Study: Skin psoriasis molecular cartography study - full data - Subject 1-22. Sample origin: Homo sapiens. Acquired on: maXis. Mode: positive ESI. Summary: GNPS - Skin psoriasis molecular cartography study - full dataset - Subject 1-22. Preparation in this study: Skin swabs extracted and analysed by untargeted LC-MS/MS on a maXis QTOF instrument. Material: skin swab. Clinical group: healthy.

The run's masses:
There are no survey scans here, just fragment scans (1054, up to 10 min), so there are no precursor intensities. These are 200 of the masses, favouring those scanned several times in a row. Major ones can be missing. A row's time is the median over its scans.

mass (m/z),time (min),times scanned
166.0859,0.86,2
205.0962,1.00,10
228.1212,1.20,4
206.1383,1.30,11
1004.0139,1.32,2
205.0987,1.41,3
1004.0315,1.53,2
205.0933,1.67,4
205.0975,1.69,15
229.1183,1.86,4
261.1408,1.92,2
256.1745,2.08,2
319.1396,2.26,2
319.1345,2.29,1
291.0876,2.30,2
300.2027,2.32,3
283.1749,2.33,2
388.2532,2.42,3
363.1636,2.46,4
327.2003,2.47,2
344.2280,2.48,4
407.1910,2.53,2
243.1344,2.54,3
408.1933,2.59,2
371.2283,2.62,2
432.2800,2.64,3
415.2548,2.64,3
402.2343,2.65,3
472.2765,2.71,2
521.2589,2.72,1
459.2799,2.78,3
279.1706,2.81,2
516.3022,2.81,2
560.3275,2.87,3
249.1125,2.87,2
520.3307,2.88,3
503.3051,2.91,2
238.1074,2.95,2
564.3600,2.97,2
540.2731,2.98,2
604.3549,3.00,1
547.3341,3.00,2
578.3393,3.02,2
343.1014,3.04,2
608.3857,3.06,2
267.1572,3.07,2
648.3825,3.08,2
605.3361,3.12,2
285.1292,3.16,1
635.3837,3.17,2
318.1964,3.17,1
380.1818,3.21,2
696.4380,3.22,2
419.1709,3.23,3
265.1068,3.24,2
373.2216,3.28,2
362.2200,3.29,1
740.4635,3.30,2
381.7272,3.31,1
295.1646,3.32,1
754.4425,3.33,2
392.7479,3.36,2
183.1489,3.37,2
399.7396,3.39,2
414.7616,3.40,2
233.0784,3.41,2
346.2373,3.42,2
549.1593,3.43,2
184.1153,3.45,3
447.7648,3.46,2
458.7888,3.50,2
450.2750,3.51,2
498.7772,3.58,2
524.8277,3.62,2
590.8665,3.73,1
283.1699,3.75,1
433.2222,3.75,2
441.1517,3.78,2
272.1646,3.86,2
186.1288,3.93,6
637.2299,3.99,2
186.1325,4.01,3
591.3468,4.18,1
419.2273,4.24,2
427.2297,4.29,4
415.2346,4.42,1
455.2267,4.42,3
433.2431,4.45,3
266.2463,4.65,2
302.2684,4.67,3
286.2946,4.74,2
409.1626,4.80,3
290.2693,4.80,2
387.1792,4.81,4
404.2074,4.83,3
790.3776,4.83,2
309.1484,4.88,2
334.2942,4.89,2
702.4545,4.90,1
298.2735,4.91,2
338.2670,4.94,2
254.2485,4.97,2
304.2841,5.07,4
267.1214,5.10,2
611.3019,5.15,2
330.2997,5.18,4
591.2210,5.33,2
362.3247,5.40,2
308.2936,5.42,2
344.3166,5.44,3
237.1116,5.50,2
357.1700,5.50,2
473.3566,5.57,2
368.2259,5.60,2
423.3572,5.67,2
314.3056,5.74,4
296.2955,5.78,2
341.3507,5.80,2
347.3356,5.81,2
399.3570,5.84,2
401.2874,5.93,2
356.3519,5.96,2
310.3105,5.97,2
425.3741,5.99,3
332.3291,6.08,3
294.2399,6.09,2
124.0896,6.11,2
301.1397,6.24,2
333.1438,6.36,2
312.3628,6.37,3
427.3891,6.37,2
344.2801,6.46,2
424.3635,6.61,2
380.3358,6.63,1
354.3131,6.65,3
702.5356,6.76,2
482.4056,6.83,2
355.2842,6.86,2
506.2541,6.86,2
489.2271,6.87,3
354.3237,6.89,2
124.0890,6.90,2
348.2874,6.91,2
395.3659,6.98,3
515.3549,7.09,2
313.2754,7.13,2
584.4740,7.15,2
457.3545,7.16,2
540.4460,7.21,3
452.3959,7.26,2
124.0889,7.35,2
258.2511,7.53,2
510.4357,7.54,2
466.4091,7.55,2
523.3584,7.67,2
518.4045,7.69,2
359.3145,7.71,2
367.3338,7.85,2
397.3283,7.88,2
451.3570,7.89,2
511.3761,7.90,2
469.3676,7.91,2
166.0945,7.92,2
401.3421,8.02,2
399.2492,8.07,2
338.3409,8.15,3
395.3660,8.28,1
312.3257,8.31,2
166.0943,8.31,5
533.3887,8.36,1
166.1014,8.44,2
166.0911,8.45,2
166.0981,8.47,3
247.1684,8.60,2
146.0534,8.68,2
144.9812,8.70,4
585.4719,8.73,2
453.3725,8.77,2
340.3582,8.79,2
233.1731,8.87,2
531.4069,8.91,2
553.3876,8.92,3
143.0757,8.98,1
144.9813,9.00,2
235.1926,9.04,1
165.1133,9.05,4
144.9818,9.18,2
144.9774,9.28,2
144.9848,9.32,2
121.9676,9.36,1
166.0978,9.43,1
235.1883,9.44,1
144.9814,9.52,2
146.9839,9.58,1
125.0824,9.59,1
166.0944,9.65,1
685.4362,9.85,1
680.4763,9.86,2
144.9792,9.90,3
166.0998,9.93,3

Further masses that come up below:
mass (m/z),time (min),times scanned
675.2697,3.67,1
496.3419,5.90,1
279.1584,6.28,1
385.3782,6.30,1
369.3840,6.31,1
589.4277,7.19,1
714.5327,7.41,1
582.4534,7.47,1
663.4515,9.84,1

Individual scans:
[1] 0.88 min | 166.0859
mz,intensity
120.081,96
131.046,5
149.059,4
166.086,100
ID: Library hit: Phenylalanine; C9H11NO2; [M+H]+; c1cccc(CC(N)C(=O)O)c1. Belongs to Organic acids and derivatives > Carboxylic acids and derivatives.
Peak assignments: 120.081 C8H10N+ (loss of CH2O2); 149.059 C9H9O2+ (loss of NH3); 166.086 precursor

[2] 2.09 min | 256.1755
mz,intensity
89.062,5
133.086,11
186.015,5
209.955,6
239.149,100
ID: [M+NH4]+ of C10H22O6, probably pentaethylene glycol, OCCOCCOCCOCCOCCO. A better scan would help confirm this.
Peak assignments: 133.086 C6H13O3+ from *CCOCCOCCO; 239.149 C10H23O6+ (loss of NH3)
Possible structures for C10H22O6 [M+NH4]+ (probability): pentaethylene glycol, OCCOCCOCCOCCOCCO (82%); something else (18%)

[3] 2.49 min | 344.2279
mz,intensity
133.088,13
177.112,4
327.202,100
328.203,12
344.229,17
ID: Best structure, with high confidence: heptaethylene glycol, OCCOCCOCCOCCOCCOCCOCCO (C14H30O8, [M+NH4]+). Likely class: Organooxygen compounds.
Peak assignments: 177.112 C8H17O4+ from *CCOCCOCCOCCO; 327.202 C14H31O8+ (loss of NH3); 344.229 precursor
Possible structures for C14H30O8 [M+NH4]+ (probability): heptaethylene glycol, OCCOCCOCCOCCOCCOCCOCCO (97%); something else (3%)

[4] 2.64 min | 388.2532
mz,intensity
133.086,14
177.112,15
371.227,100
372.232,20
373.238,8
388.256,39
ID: [M+NH4]+ of C16H34O9, probably Octaethylene glycol, OCCOCCOCCOCCOCCOCCOCCOCCO. Likely class: Organooxygen compounds.
Peak assignments: 133.086 C6H13O3+ from *CCOCCOCCO; 177.112 C8H17O4+ from *CCOCCOCCOCCO; 371.227 C16H35O9+ (loss of NH3); 388.256 precursor
Possible structures for C16H34O9 [M+NH4]+ (probability): Octaethylene glycol, OCCOCCOCCOCCOCCOCCOCCOCCO (87%); something else (13%)

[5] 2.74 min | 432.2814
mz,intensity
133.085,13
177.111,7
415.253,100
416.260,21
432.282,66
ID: [M+NH4]+ of C18H38O10, probably Nonaethylene glycol, OCCOCCOCCOCCOCCOCCOCCOCCOCCO. Likely class: Organooxygen compounds.
Peak assignments: 133.085 C6H13O3+ from *CCOCCOCCO; 177.111 C8H17O4+ from *CCOCCOCCOCCO; 415.253 C18H39O10+ (loss of NH3); 432.282 precursor
Possible structures for C18H38O10 [M+NH4]+ (probability): Nonaethylene glycol, OCCOCCOCCOCCOCCOCCOCCOCCOCCO (87%); something else (13%)

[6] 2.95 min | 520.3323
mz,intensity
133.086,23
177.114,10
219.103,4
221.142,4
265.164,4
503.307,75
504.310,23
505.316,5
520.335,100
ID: [M+NH4]+ of C22H46O12, probably undecaethylene glycol, OCCOCCOCCOCCOCCOCCOCCOCCOCCOCCOCCO. Likely class: Organooxygen compounds.
Peak assignments: 133.086 C6H13O3+ from *CCOCCOCCO; 177.114 C11H15NO+•; 219.103 C13H15O3+; 265.164 C12H25O6+ from *CCOCCOCCOCCOCCOCCO; 503.307 C22H47O12+ (loss of NH3); 520.335 precursor
Possible structures for C22H46O12 [M+NH4]+ (probability): undecaethylene glycol, OCCOCCOCCOCCOCCOCCOCCOCCOCCOCCOCCO (83%); something else (17%)

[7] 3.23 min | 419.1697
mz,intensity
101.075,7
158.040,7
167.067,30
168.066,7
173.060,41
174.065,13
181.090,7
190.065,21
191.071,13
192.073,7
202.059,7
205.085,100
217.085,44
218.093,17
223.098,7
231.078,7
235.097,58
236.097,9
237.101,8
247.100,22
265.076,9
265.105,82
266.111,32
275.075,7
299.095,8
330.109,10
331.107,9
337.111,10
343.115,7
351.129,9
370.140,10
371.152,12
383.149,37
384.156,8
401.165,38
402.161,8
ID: Tentatively syringaresinol, COc1cc(C2OCC3C(c4cc(OC)c(O)c(OC)c4)OCC23)cc(OC)c1O (C22H26O8, [M+H]+). Likely class: Furanoid lignans.
Peak assignments: 173.060 C11H9O2+; 191.071 C11H11O3+; 205.085 C12H13O3+; 217.085 C13H13O3+; 218.093 C13H14O3+•; 223.098 C12H15O4+; 235.097 C13H15O4+; 265.105 C14H17O5+; 275.075 C11H15O8+; 343.115 C19H19O6+ (loss of C3H8O2); 383.149 C22H23O6+ (loss of 2 H2O)
Possible structures for C22H26O8 [M+H]+ (probability): syringaresinol, COc1cc(C2OCC3C(c4cc(OC)c(O)c(OC)c4)OCC23)cc(OC)c1O (57%); something else (43%)

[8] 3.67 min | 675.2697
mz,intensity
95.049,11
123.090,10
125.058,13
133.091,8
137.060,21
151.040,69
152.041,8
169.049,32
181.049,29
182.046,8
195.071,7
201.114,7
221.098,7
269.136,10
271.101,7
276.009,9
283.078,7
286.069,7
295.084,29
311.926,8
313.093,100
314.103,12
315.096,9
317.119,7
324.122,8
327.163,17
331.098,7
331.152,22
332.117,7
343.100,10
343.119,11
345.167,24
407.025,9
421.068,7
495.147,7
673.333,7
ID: Tentatively COc1cc(CC(CO)C(CO)Cc2ccc(OC3OC(COC(=O)c4ccc(O)c(OC)c4)C(O)C(O)C3O)c(OC)c2)ccc1O or a related isomer (C34H42O14, [M+H]+). A better scan would help confirm this.
Peak assignments: 95.049 C6H7O+; 137.060 C8H9O2+; 151.040 C8H7O3+; 169.049 C8H9O4+; 181.049 C9H9O4+; 269.136 C14H21O5+; 271.101 C9H19O9+; 313.093 C14H17O8+; 317.119 C21H17O3+; 327.163 C13H27O9+; 331.098 C21H15O4+; 331.152 C19H23O5+; 343.100 C15H19O9+; 343.119 C19H19O6+; 345.167 C20H25O5+; 407.025 C17H11O12+; 495.147 C23H27O12+
Possible structures for C34H42O14 [M+H]+ (probability): COc1cc(CC(CO)C(CO)Cc2ccc(OC3OC(COC(=O)c4ccc(O)c(OC)c4)C(O)C(O)C3O)c(OC)c2)ccc1O (32%); something else (68%)

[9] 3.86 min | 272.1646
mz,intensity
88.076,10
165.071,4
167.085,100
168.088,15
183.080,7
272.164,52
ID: Neutral formula C17H21NO2 ([M+H]+); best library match Diphenhydramine-N-oxide, SMILES C[N+](C)([O-])CCOC(c1ccccc1)c1ccccc1.
Peak assignments: 88.076 C4H10NO+ from *CC[N+](C)(C)[O-]; 167.085 C13H11+ from *C(c1ccccc1)c1ccccc1; 272.164 precursor

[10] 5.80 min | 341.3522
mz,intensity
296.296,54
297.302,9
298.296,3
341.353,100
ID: Tentatively N-[3-(dimethylamino)propyl]hexadecanamide, CCCCCCCCCCCCCCCC(=O)NCCCN(C)C or a related isomer (C21H44N2O, [M+H]+). Likely class: Fatty Acyls.
Peak assignments: 296.296 C19H38NO+ (loss of C2H7N); 341.353 precursor

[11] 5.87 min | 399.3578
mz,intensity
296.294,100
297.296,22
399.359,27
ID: [M+H]+ of C23H46N2O3; probably pendecamaine, CCCCCCCCCCCCCCCC(=O)NCCC[N+](C)(C)CC(=O)[O-] or a near isomer. Likely class: Carboxylic acids and derivatives.
Peak assignments: 296.294 C19H38NO+; 399.359 precursor

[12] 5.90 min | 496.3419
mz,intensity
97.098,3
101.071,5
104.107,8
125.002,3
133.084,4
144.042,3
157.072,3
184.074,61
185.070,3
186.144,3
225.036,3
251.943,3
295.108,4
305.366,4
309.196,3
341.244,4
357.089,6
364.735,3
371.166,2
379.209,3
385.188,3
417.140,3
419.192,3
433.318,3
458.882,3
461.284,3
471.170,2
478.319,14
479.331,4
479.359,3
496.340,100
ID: lysophosphatidylcholine; LPC 16:0; C24H50NO7P; [M+H]+.
Peak assignments: 104.107 C5H14NO+; 144.042 C2H11NO4P+; 184.074 C5H15NO4P+; 341.244 C16H38O5P+; 496.340 precursor

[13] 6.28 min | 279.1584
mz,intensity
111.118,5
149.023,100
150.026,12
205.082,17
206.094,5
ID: C16H22O4, seen as [M+H]+. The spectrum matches Dibutyl phthalate, CCCCOC(=O)c1ccccc1C(=O)OCCCC (MSI level 2). The isomer Diisobutyl phthalate (CC(C)COC(=O)c1ccccc1C(=O)OCC(C)C) fits about as well. Class: Benzenoids > Benzene and substituted derivatives.
Peak assignments: 149.023 C8H5O3+

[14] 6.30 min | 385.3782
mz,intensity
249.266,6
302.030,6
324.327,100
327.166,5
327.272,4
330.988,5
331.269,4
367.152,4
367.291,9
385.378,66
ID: Tentatively N,N-dimethyl-3-(octadecanoylamino)propan-1-amine oxide, CCCCCCCCCCCCCCCCCC(=O)NCCC[N+](C)(C)[O-] or a related isomer (C23H48N2O2, [M+H]+). Likely class: Fatty Acyls. A better scan would help confirm this.
Peak assignments: 324.327 C21H42NO+ (loss of C2H7NO); 385.378 precursor

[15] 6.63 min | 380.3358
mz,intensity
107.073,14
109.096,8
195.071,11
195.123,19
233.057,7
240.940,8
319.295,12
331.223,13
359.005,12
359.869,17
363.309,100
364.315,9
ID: [M+NH4]+ of C20H42O5; probably 3,6,9,12-Tetraoxatetracosan-1-ol, CCCCCCCCCCCCOCCOCCOCCOCCO or a near isomer. A better scan would help confirm this.
Peak assignments: 195.123 C8H19O5+; 363.309 C20H43O5+ (loss of NH3)

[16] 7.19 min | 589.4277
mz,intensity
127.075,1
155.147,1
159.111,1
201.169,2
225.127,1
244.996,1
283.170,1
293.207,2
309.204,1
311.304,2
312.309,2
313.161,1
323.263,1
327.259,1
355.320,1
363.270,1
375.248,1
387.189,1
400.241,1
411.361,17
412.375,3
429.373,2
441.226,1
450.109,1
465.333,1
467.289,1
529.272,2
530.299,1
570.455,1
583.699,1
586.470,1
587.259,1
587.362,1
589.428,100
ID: Tentatively CCCCCCCCCCCCCCOCCOCCOCCOCCOCCOCCOCCOCCO or a related isomer (C30H62O9, [M+Na]+). This ion alone may not settle the call.
Peak assignments: 127.075 C7H11O2+; 225.127 C16H17O+; 355.320 C22H43O3+; 429.373 C29H49O2+; 589.428 precursor

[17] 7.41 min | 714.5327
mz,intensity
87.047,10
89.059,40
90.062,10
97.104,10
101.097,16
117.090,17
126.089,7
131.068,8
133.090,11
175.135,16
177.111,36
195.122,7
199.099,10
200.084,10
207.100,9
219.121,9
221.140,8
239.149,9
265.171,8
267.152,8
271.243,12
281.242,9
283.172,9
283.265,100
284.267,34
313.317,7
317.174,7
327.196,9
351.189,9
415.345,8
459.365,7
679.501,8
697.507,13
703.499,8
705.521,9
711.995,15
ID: Tentatively CCCCCCCCCCCCCCCC(=O)OCCOCCOCCOCCOCCOCCOCCOCCOCCOCCO or a related isomer (C36H72O12, [M+NH4]+). Likely class: Fatty Acyls. A better scan would help confirm this.
Peak assignments: 89.059 C4H9O2+; 101.097 C6H13O+; 117.090 C6H13O2+; 175.135 C12H17N+•; 177.111 C8H17O4+; 195.122 C8H19O5+; 200.084 C13H12O2+•; 207.100 C12H15O3+; 219.121 C10H19O5+; 239.149 C10H23O6+; 271.243 C20H31+; 283.265 C18H35O2+; 317.174 C19H25O4+; 327.196 C21H27O3+; 679.501 C36H71O11+ (loss of H2O + NH3); 697.507 C36H73O12+ (loss of NH3)

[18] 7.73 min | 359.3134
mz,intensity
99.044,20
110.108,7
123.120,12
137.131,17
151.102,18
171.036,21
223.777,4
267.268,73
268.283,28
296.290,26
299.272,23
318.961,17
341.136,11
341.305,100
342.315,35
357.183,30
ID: Likely the lipid MG 18:0 (C21H42O4, [M+H]+).
Peak assignments: 99.044 C5H7O2+; 137.131 C10H17+; 267.268 C18H35O+ (loss of C3H8O3); 341.305 C21H41O3+ (loss of H2O)

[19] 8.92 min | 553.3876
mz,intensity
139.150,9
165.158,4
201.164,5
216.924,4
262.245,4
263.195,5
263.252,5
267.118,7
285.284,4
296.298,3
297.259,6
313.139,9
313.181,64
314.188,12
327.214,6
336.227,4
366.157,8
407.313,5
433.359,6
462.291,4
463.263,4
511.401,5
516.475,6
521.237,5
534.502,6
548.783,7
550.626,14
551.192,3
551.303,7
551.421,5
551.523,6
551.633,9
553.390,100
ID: Tentatively CCCCCCCCCCCCOC(=O)CCSCCC(=O)OCCCCCCC(O)CCCCC or a related isomer (C30H58O5S, [M+Na]+). This ion alone may not settle the call.
Peak assignments: 201.164 C15H21+; 407.313 C23H44NaO4+; 553.390 precursor

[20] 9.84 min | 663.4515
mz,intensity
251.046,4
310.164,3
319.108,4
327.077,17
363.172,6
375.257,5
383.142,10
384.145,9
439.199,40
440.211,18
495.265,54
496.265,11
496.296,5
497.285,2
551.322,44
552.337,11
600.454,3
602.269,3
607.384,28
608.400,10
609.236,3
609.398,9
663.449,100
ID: [M+H]+, C42H63O4P, CC(C)(C)c1ccc(OP(=O)(Oc2ccc(C(C)(C)C)cc2C(C)(C)C)Oc2ccc(C(C)(C)C)cc2C(C)(C)C)c(C(C)(C)C)c1, Tris(2,4-di-tert-butylphenyl)phosphate [level 2]. Belongs to Organic phosphoric acids and derivatives.
Peak assignments: 327.077 C18H16O4P+; 383.142 C22H24O4P+; 384.145 C22H25O4P+•; 440.211 C26H33O4P+•; 495.265 C30H40O4P+; 552.337 C34H49O4P+•; 608.400 C38H57O4P+•; 663.449 precursor

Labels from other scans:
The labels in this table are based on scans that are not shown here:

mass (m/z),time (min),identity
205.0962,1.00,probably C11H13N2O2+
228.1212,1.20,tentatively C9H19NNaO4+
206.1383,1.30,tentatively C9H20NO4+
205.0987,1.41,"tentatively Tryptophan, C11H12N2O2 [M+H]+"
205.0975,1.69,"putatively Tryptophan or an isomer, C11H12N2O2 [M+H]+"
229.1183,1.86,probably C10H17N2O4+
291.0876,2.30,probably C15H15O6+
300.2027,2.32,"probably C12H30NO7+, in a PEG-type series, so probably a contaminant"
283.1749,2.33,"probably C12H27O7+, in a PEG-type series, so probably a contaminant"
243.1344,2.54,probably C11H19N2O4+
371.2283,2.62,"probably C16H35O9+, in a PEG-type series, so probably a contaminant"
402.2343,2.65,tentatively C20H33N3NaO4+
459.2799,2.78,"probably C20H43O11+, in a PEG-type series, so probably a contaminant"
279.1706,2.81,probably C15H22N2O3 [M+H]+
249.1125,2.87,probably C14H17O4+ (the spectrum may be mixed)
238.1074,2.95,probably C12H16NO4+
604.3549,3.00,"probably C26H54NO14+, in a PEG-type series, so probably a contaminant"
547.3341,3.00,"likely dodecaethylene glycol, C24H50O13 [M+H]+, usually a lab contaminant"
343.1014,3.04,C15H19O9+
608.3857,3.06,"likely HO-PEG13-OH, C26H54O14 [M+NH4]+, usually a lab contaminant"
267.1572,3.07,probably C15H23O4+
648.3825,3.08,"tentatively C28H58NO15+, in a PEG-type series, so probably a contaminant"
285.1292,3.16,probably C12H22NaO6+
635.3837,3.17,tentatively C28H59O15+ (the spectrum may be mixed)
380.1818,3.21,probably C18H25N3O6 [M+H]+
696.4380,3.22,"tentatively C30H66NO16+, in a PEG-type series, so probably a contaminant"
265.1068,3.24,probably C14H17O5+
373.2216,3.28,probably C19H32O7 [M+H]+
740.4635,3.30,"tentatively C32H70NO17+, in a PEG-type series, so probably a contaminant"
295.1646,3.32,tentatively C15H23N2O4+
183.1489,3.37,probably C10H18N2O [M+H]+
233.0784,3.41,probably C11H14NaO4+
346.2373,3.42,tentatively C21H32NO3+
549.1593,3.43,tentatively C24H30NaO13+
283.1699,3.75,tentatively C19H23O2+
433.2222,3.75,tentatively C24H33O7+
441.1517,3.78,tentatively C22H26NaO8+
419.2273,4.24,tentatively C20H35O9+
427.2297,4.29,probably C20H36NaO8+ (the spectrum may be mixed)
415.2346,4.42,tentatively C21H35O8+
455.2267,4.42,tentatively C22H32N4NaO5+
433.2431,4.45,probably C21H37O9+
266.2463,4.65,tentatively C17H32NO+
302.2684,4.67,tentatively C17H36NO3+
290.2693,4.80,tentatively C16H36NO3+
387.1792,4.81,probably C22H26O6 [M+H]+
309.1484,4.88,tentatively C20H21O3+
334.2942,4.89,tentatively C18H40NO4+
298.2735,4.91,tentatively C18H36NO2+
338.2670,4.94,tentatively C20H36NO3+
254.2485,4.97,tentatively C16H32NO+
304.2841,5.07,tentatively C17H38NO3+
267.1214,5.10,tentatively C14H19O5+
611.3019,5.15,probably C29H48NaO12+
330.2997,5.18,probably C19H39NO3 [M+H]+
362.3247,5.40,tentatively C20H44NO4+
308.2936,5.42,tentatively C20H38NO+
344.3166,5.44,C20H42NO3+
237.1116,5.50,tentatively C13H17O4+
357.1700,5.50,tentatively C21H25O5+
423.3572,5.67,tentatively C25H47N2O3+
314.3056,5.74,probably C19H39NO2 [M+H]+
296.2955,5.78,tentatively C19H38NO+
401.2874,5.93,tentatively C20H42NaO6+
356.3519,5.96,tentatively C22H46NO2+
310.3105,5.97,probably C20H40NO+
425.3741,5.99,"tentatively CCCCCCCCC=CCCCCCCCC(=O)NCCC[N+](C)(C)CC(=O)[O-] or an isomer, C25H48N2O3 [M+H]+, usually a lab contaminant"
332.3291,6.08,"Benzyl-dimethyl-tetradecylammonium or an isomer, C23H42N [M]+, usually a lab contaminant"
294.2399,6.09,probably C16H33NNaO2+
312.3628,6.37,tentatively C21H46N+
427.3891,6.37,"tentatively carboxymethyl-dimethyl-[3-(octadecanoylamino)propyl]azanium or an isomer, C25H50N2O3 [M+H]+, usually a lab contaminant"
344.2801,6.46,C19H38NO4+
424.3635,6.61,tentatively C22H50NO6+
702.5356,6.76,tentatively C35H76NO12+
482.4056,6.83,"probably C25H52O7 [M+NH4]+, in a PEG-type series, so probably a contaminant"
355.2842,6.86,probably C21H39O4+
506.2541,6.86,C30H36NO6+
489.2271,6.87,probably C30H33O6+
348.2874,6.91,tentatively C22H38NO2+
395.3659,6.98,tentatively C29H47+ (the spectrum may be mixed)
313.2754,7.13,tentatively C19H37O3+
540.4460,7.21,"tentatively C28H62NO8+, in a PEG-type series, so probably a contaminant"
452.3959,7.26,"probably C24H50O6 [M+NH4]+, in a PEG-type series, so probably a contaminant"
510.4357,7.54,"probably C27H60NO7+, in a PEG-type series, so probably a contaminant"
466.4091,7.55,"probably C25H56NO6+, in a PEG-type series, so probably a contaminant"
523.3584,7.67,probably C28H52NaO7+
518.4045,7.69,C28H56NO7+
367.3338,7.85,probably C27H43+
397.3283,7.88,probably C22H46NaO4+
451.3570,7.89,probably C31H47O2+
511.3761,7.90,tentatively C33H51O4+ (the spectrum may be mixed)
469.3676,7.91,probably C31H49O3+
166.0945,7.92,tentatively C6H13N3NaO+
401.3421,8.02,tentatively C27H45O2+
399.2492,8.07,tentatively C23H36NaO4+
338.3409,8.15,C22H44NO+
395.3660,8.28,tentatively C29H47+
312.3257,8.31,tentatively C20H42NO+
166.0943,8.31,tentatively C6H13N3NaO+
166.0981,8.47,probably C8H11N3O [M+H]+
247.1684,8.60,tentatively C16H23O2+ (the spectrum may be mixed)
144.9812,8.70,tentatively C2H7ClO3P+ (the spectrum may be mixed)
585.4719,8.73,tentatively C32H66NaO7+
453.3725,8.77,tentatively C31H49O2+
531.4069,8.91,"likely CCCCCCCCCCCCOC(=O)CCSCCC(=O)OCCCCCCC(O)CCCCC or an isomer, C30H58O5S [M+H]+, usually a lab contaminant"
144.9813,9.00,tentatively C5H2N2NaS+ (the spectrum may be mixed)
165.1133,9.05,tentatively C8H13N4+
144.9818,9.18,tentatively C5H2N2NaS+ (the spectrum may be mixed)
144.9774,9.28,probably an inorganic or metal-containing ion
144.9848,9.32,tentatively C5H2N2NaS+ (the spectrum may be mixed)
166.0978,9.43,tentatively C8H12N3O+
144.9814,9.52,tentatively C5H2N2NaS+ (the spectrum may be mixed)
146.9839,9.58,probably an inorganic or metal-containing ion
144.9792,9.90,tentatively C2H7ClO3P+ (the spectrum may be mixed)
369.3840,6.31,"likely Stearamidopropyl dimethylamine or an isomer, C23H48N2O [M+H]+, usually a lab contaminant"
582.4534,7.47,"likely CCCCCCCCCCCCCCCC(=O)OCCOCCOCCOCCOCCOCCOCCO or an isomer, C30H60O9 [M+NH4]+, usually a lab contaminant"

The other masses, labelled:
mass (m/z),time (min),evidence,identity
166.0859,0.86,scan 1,"putatively Phenylalanine, C9H11NO2 [M+H]+"
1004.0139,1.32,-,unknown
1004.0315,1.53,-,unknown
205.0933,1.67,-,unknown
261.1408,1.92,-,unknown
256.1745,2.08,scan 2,"likely pentaethylene glycol, C10H22O6 [M+NH4]+, usually a lab contaminant"
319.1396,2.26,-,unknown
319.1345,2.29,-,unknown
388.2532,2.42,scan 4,"likely Octaethylene glycol, C16H34O9 [M+NH4]+, usually a lab contaminant"
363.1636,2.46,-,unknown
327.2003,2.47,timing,"probably [M+H]+ of the molecule that gives 344.2280 (heptaethylene glycol), usually a lab contaminant"
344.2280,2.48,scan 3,"heptaethylene glycol, C14H30O8 [M+NH4]+, usually a lab contaminant"
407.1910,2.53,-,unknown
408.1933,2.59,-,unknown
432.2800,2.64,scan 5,"likely Nonaethylene glycol, C18H38O10 [M+NH4]+, usually a lab contaminant"
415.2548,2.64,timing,"probably [M+H]+ of the molecule that gives 432.2800 (likely Nonaethylene glycol), usually a lab contaminant"
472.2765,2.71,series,"probably a PEG-type polymer or detergent, one of a series with steps of C2H4O"
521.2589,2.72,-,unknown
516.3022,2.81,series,"probably a PEG-type polymer or detergent, one of a series with steps of C2H4O"
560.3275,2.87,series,"probably a PEG-type polymer or detergent, one of a series with steps of C2H4O"
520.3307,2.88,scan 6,"likely undecaethylene glycol, C22H46O12 [M+NH4]+, usually a lab contaminant"
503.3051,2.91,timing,"probably [M+H]+ of the molecule that gives 520.3307 (likely undecaethylene glycol), usually a lab contaminant"
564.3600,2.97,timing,"probably [M+NH4]+ of the molecule that gives 547.3341 (likely dodecaethylene glycol), usually a lab contaminant"
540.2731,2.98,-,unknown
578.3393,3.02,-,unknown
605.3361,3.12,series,"probably a PEG-type polymer or detergent, one of a series with steps of C2H4O"
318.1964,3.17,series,"probably a PEG-type polymer or detergent, one of a series with steps of C2H4O"
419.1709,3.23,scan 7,"tentatively syringaresinol, C22H26O8 [M+H]+"
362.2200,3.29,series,"probably a PEG-type polymer or detergent, one of a series with steps of C2H4O"
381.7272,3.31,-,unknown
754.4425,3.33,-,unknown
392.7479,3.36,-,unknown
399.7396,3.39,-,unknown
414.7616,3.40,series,"probably a PEG-type polymer or detergent, one of a series with steps of C2H4O"
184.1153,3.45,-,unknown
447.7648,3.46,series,"probably a PEG-type polymer or detergent, one of a series with steps of C2H4O"
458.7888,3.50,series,"probably a PEG-type polymer or detergent, one of a series with steps of C2H4O"
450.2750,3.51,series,"probably a PEG-type polymer or detergent, one of a series with steps of C2H4O"
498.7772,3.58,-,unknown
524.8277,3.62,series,"probably a PEG-type polymer or detergent, one of a series with steps of C2H4O"
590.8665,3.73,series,"probably a PEG-type polymer or detergent, one of a series with steps of C2H4O"
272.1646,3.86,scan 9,"putatively Diphenhydramine-N-oxide, C17H21NO2 [M+H]+"
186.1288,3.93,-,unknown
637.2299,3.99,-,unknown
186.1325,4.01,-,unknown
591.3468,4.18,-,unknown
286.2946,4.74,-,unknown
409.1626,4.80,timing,probably [M+Na]+ of the molecule that gives 387.1792 (C22H26O6)
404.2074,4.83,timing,probably [M+NH4]+ of the molecule that gives 387.1792 (C22H26O6)
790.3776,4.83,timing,probably [2M+NH4]+ of the molecule that gives 387.1792 (C22H26O6)
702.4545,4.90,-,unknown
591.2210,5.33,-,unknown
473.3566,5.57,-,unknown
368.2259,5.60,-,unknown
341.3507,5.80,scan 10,"tentatively N-[3-(dimethylamino)propyl]hexadecanamide or an isomer, C21H44N2O [M+H]+, usually a lab contaminant"
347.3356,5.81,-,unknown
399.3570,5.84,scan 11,"likely pendecamaine or an isomer, C23H46N2O3 [M+H]+, usually a lab contaminant"
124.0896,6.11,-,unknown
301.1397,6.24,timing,"probably [M+Na]+ of the molecule that gives 279.1584 (putatively Dibutyl phthalate or an isomer), usually a lab contaminant"
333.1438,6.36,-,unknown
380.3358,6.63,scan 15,"likely 3,6,9,12-Tetraoxatetracosan-1-ol or an isomer, C20H42O5 [M+NH4]+, usually a lab contaminant"
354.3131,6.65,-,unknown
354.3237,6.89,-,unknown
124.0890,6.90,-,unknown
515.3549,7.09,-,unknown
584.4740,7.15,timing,"probably [M+NH4]+ of the molecule that gives 589.4277 (tentatively CCCCCCCCCCCCCCOCCOCCOCCOCCOCCOCCOCCOCCO or an isomer), usually a lab contaminant"
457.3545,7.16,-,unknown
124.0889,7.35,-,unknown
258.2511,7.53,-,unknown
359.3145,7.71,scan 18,"likely MG 18:0, C21H42O4 [M+H]+"
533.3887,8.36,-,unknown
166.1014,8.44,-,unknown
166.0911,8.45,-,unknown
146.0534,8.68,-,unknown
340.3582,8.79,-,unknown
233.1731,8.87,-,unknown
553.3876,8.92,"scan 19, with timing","probably [M+Na]+ of the molecule that gives 531.4069 (likely CCCCCCCCCCCCOC(=O)CCSCCC(=O)OCCCCCCC(O)CCCCC or an isomer), usually a lab contaminant"
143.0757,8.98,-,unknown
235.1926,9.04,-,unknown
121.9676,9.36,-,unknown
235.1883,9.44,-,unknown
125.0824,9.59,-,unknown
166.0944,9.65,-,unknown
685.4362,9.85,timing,"probably [M+Na]+ of the molecule that gives 663.4515 (putatively Tris(2,4-di-tert-butylphenyl)phosphate), usually a lab contaminant"
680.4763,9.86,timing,"probably [M+NH4]+ of the molecule that gives 663.4515 (putatively Tris(2,4-di-tert-butylphenyl)phosphate), usually a lab contaminant"
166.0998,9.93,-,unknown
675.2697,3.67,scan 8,"tentatively COc1cc(CC(CO)C(CO)Cc2ccc(OC3OC(COC(=O)c4ccc(O)c(OC)c4)C(O)C(O)C3O)c(OC)c2)ccc1O or an isomer, C34H42O14 [M+H]+"
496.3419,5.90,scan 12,"LPC 16:0, C24H50NO7P [M+H]+"
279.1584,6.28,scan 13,"putatively Dibutyl phthalate or an isomer, C16H22O4 [M+H]+, usually a lab contaminant"
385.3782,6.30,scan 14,"tentatively N,N-dimethyl-3-(octadecanoylamino)propan-1-amine oxide or an isomer, C23H48N2O2 [M+H]+, usually a lab contaminant"
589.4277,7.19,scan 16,"tentatively CCCCCCCCCCCCCCOCCOCCOCCOCCOCCOCCOCCOCCO or an isomer, C30H62O9 [M+Na]+, usually a lab contaminant"
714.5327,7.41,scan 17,"tentatively CCCCCCCCCCCCCCCC(=O)OCCOCCOCCOCCOCCOCCOCCOCCOCCOCCO or an isomer, C36H72O12 [M+NH4]+, usually a lab contaminant"
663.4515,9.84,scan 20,"putatively Tris(2,4-di-tert-butylphenyl)phosphate, C42H63O4P [M+H]+, usually a lab contaminant"

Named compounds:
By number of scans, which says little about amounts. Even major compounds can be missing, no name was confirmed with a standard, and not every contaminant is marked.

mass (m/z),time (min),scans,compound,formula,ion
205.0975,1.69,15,putatively Tryptophan or an isomer,C11H12N2O2,[M+H]+
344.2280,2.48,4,"heptaethylene glycol, usually a lab contaminant",C14H30O8,[M+NH4]+
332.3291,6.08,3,"Benzyl-dimethyl-tetradecylammonium or an isomer, usually a lab contaminant",C23H42N,[M]+
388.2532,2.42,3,"likely Octaethylene glycol, usually a lab contaminant",C16H34O9,[M+NH4]+
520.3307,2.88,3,"likely undecaethylene glycol, usually a lab contaminant",C22H46O12,[M+NH4]+
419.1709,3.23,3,tentatively syringaresinol,C22H26O8,[M+H]+
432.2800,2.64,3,"likely Nonaethylene glycol, usually a lab contaminant",C18H38O10,[M+NH4]+
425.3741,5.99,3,"tentatively CCCCCCCCC=CCCCCCCCC(=O)NCCC[N+](C)(C)CC(=O)[O-] or an isomer, usually a lab contaminant",C25H48N2O3,[M+H]+
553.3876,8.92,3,"likely CCCCCCCCCCCCOC(=O)CCSCCC(=O)OCCCCCCC(O)CCCCC or an isomer, usually a lab contaminant",C30H58O5S,probably [M+Na]+
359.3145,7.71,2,likely MG 18:0,C21H42O4,[M+H]+
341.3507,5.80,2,"tentatively N-[3-(dimethylamino)propyl]hexadecanamide or an isomer, usually a lab contaminant",C21H44N2O,[M+H]+
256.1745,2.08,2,"likely pentaethylene glycol, usually a lab contaminant",C10H22O6,[M+NH4]+
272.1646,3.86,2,putatively Diphenhydramine-N-oxide,C17H21NO2,[M+H]+
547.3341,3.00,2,"likely dodecaethylene glycol, usually a lab contaminant",C24H50O13,[M+H]+
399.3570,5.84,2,"likely pendecamaine or an isomer, usually a lab contaminant",C23H46N2O3,[M+H]+
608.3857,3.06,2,"likely HO-PEG13-OH, usually a lab contaminant",C26H54O14,[M+NH4]+
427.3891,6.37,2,"tentatively carboxymethyl-dimethyl-[3-(octadecanoylamino)propyl]azanium or an isomer, usually a lab contaminant",C25H50N2O3,[M+H]+
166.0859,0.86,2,putatively Phenylalanine,C9H11NO2,[M+H]+
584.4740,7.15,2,"tentatively CCCCCCCCCCCCCCOCCOCCOCCOCCOCCOCCOCCOCCO or an isomer, usually a lab contaminant",C30H62O9,probably [M+NH4]+
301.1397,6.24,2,"putatively Dibutyl phthalate or an isomer, usually a lab contaminant",C16H22O4,probably [M+Na]+
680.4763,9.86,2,"putatively Tris(2,4-di-tert-butylphenyl)phosphate, usually a lab contaminant",C42H63O4P,probably [M+NH4]+
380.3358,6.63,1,"likely 3,6,9,12-Tetraoxatetracosan-1-ol or an isomer, usually a lab contaminant",C20H42O5,[M+NH4]+
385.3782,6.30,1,"tentatively N,N-dimethyl-3-(octadecanoylamino)propan-1-amine oxide or an isomer, usually a lab contaminant",C23H48N2O2,[M+H]+
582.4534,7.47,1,"likely CCCCCCCCCCCCCCCC(=O)OCCOCCOCCOCCOCCOCCOCCO or an isomer, usually a lab contaminant",C30H60O9,[M+NH4]+
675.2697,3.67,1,tentatively COc1cc(CC(CO)C(CO)Cc2ccc(OC3OC(COC(=O)c4ccc(O)c(OC)c4)C(O)C(O)C3O)c(OC)c2)ccc1O or an isomer,C34H42O14,[M+H]+
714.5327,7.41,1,"tentatively CCCCCCCCCCCCCCCC(=O)OCCOCCOCCOCCOCCOCCOCCOCCOCCOCCO or an isomer, usually a lab contaminant",C36H72O12,[M+NH4]+
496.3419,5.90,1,LPC 16:0,C24H50NO7P,[M+H]+
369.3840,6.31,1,"likely Stearamidopropyl dimethylamine or an isomer, usually a lab contaminant",C23H48N2O,[M+H]+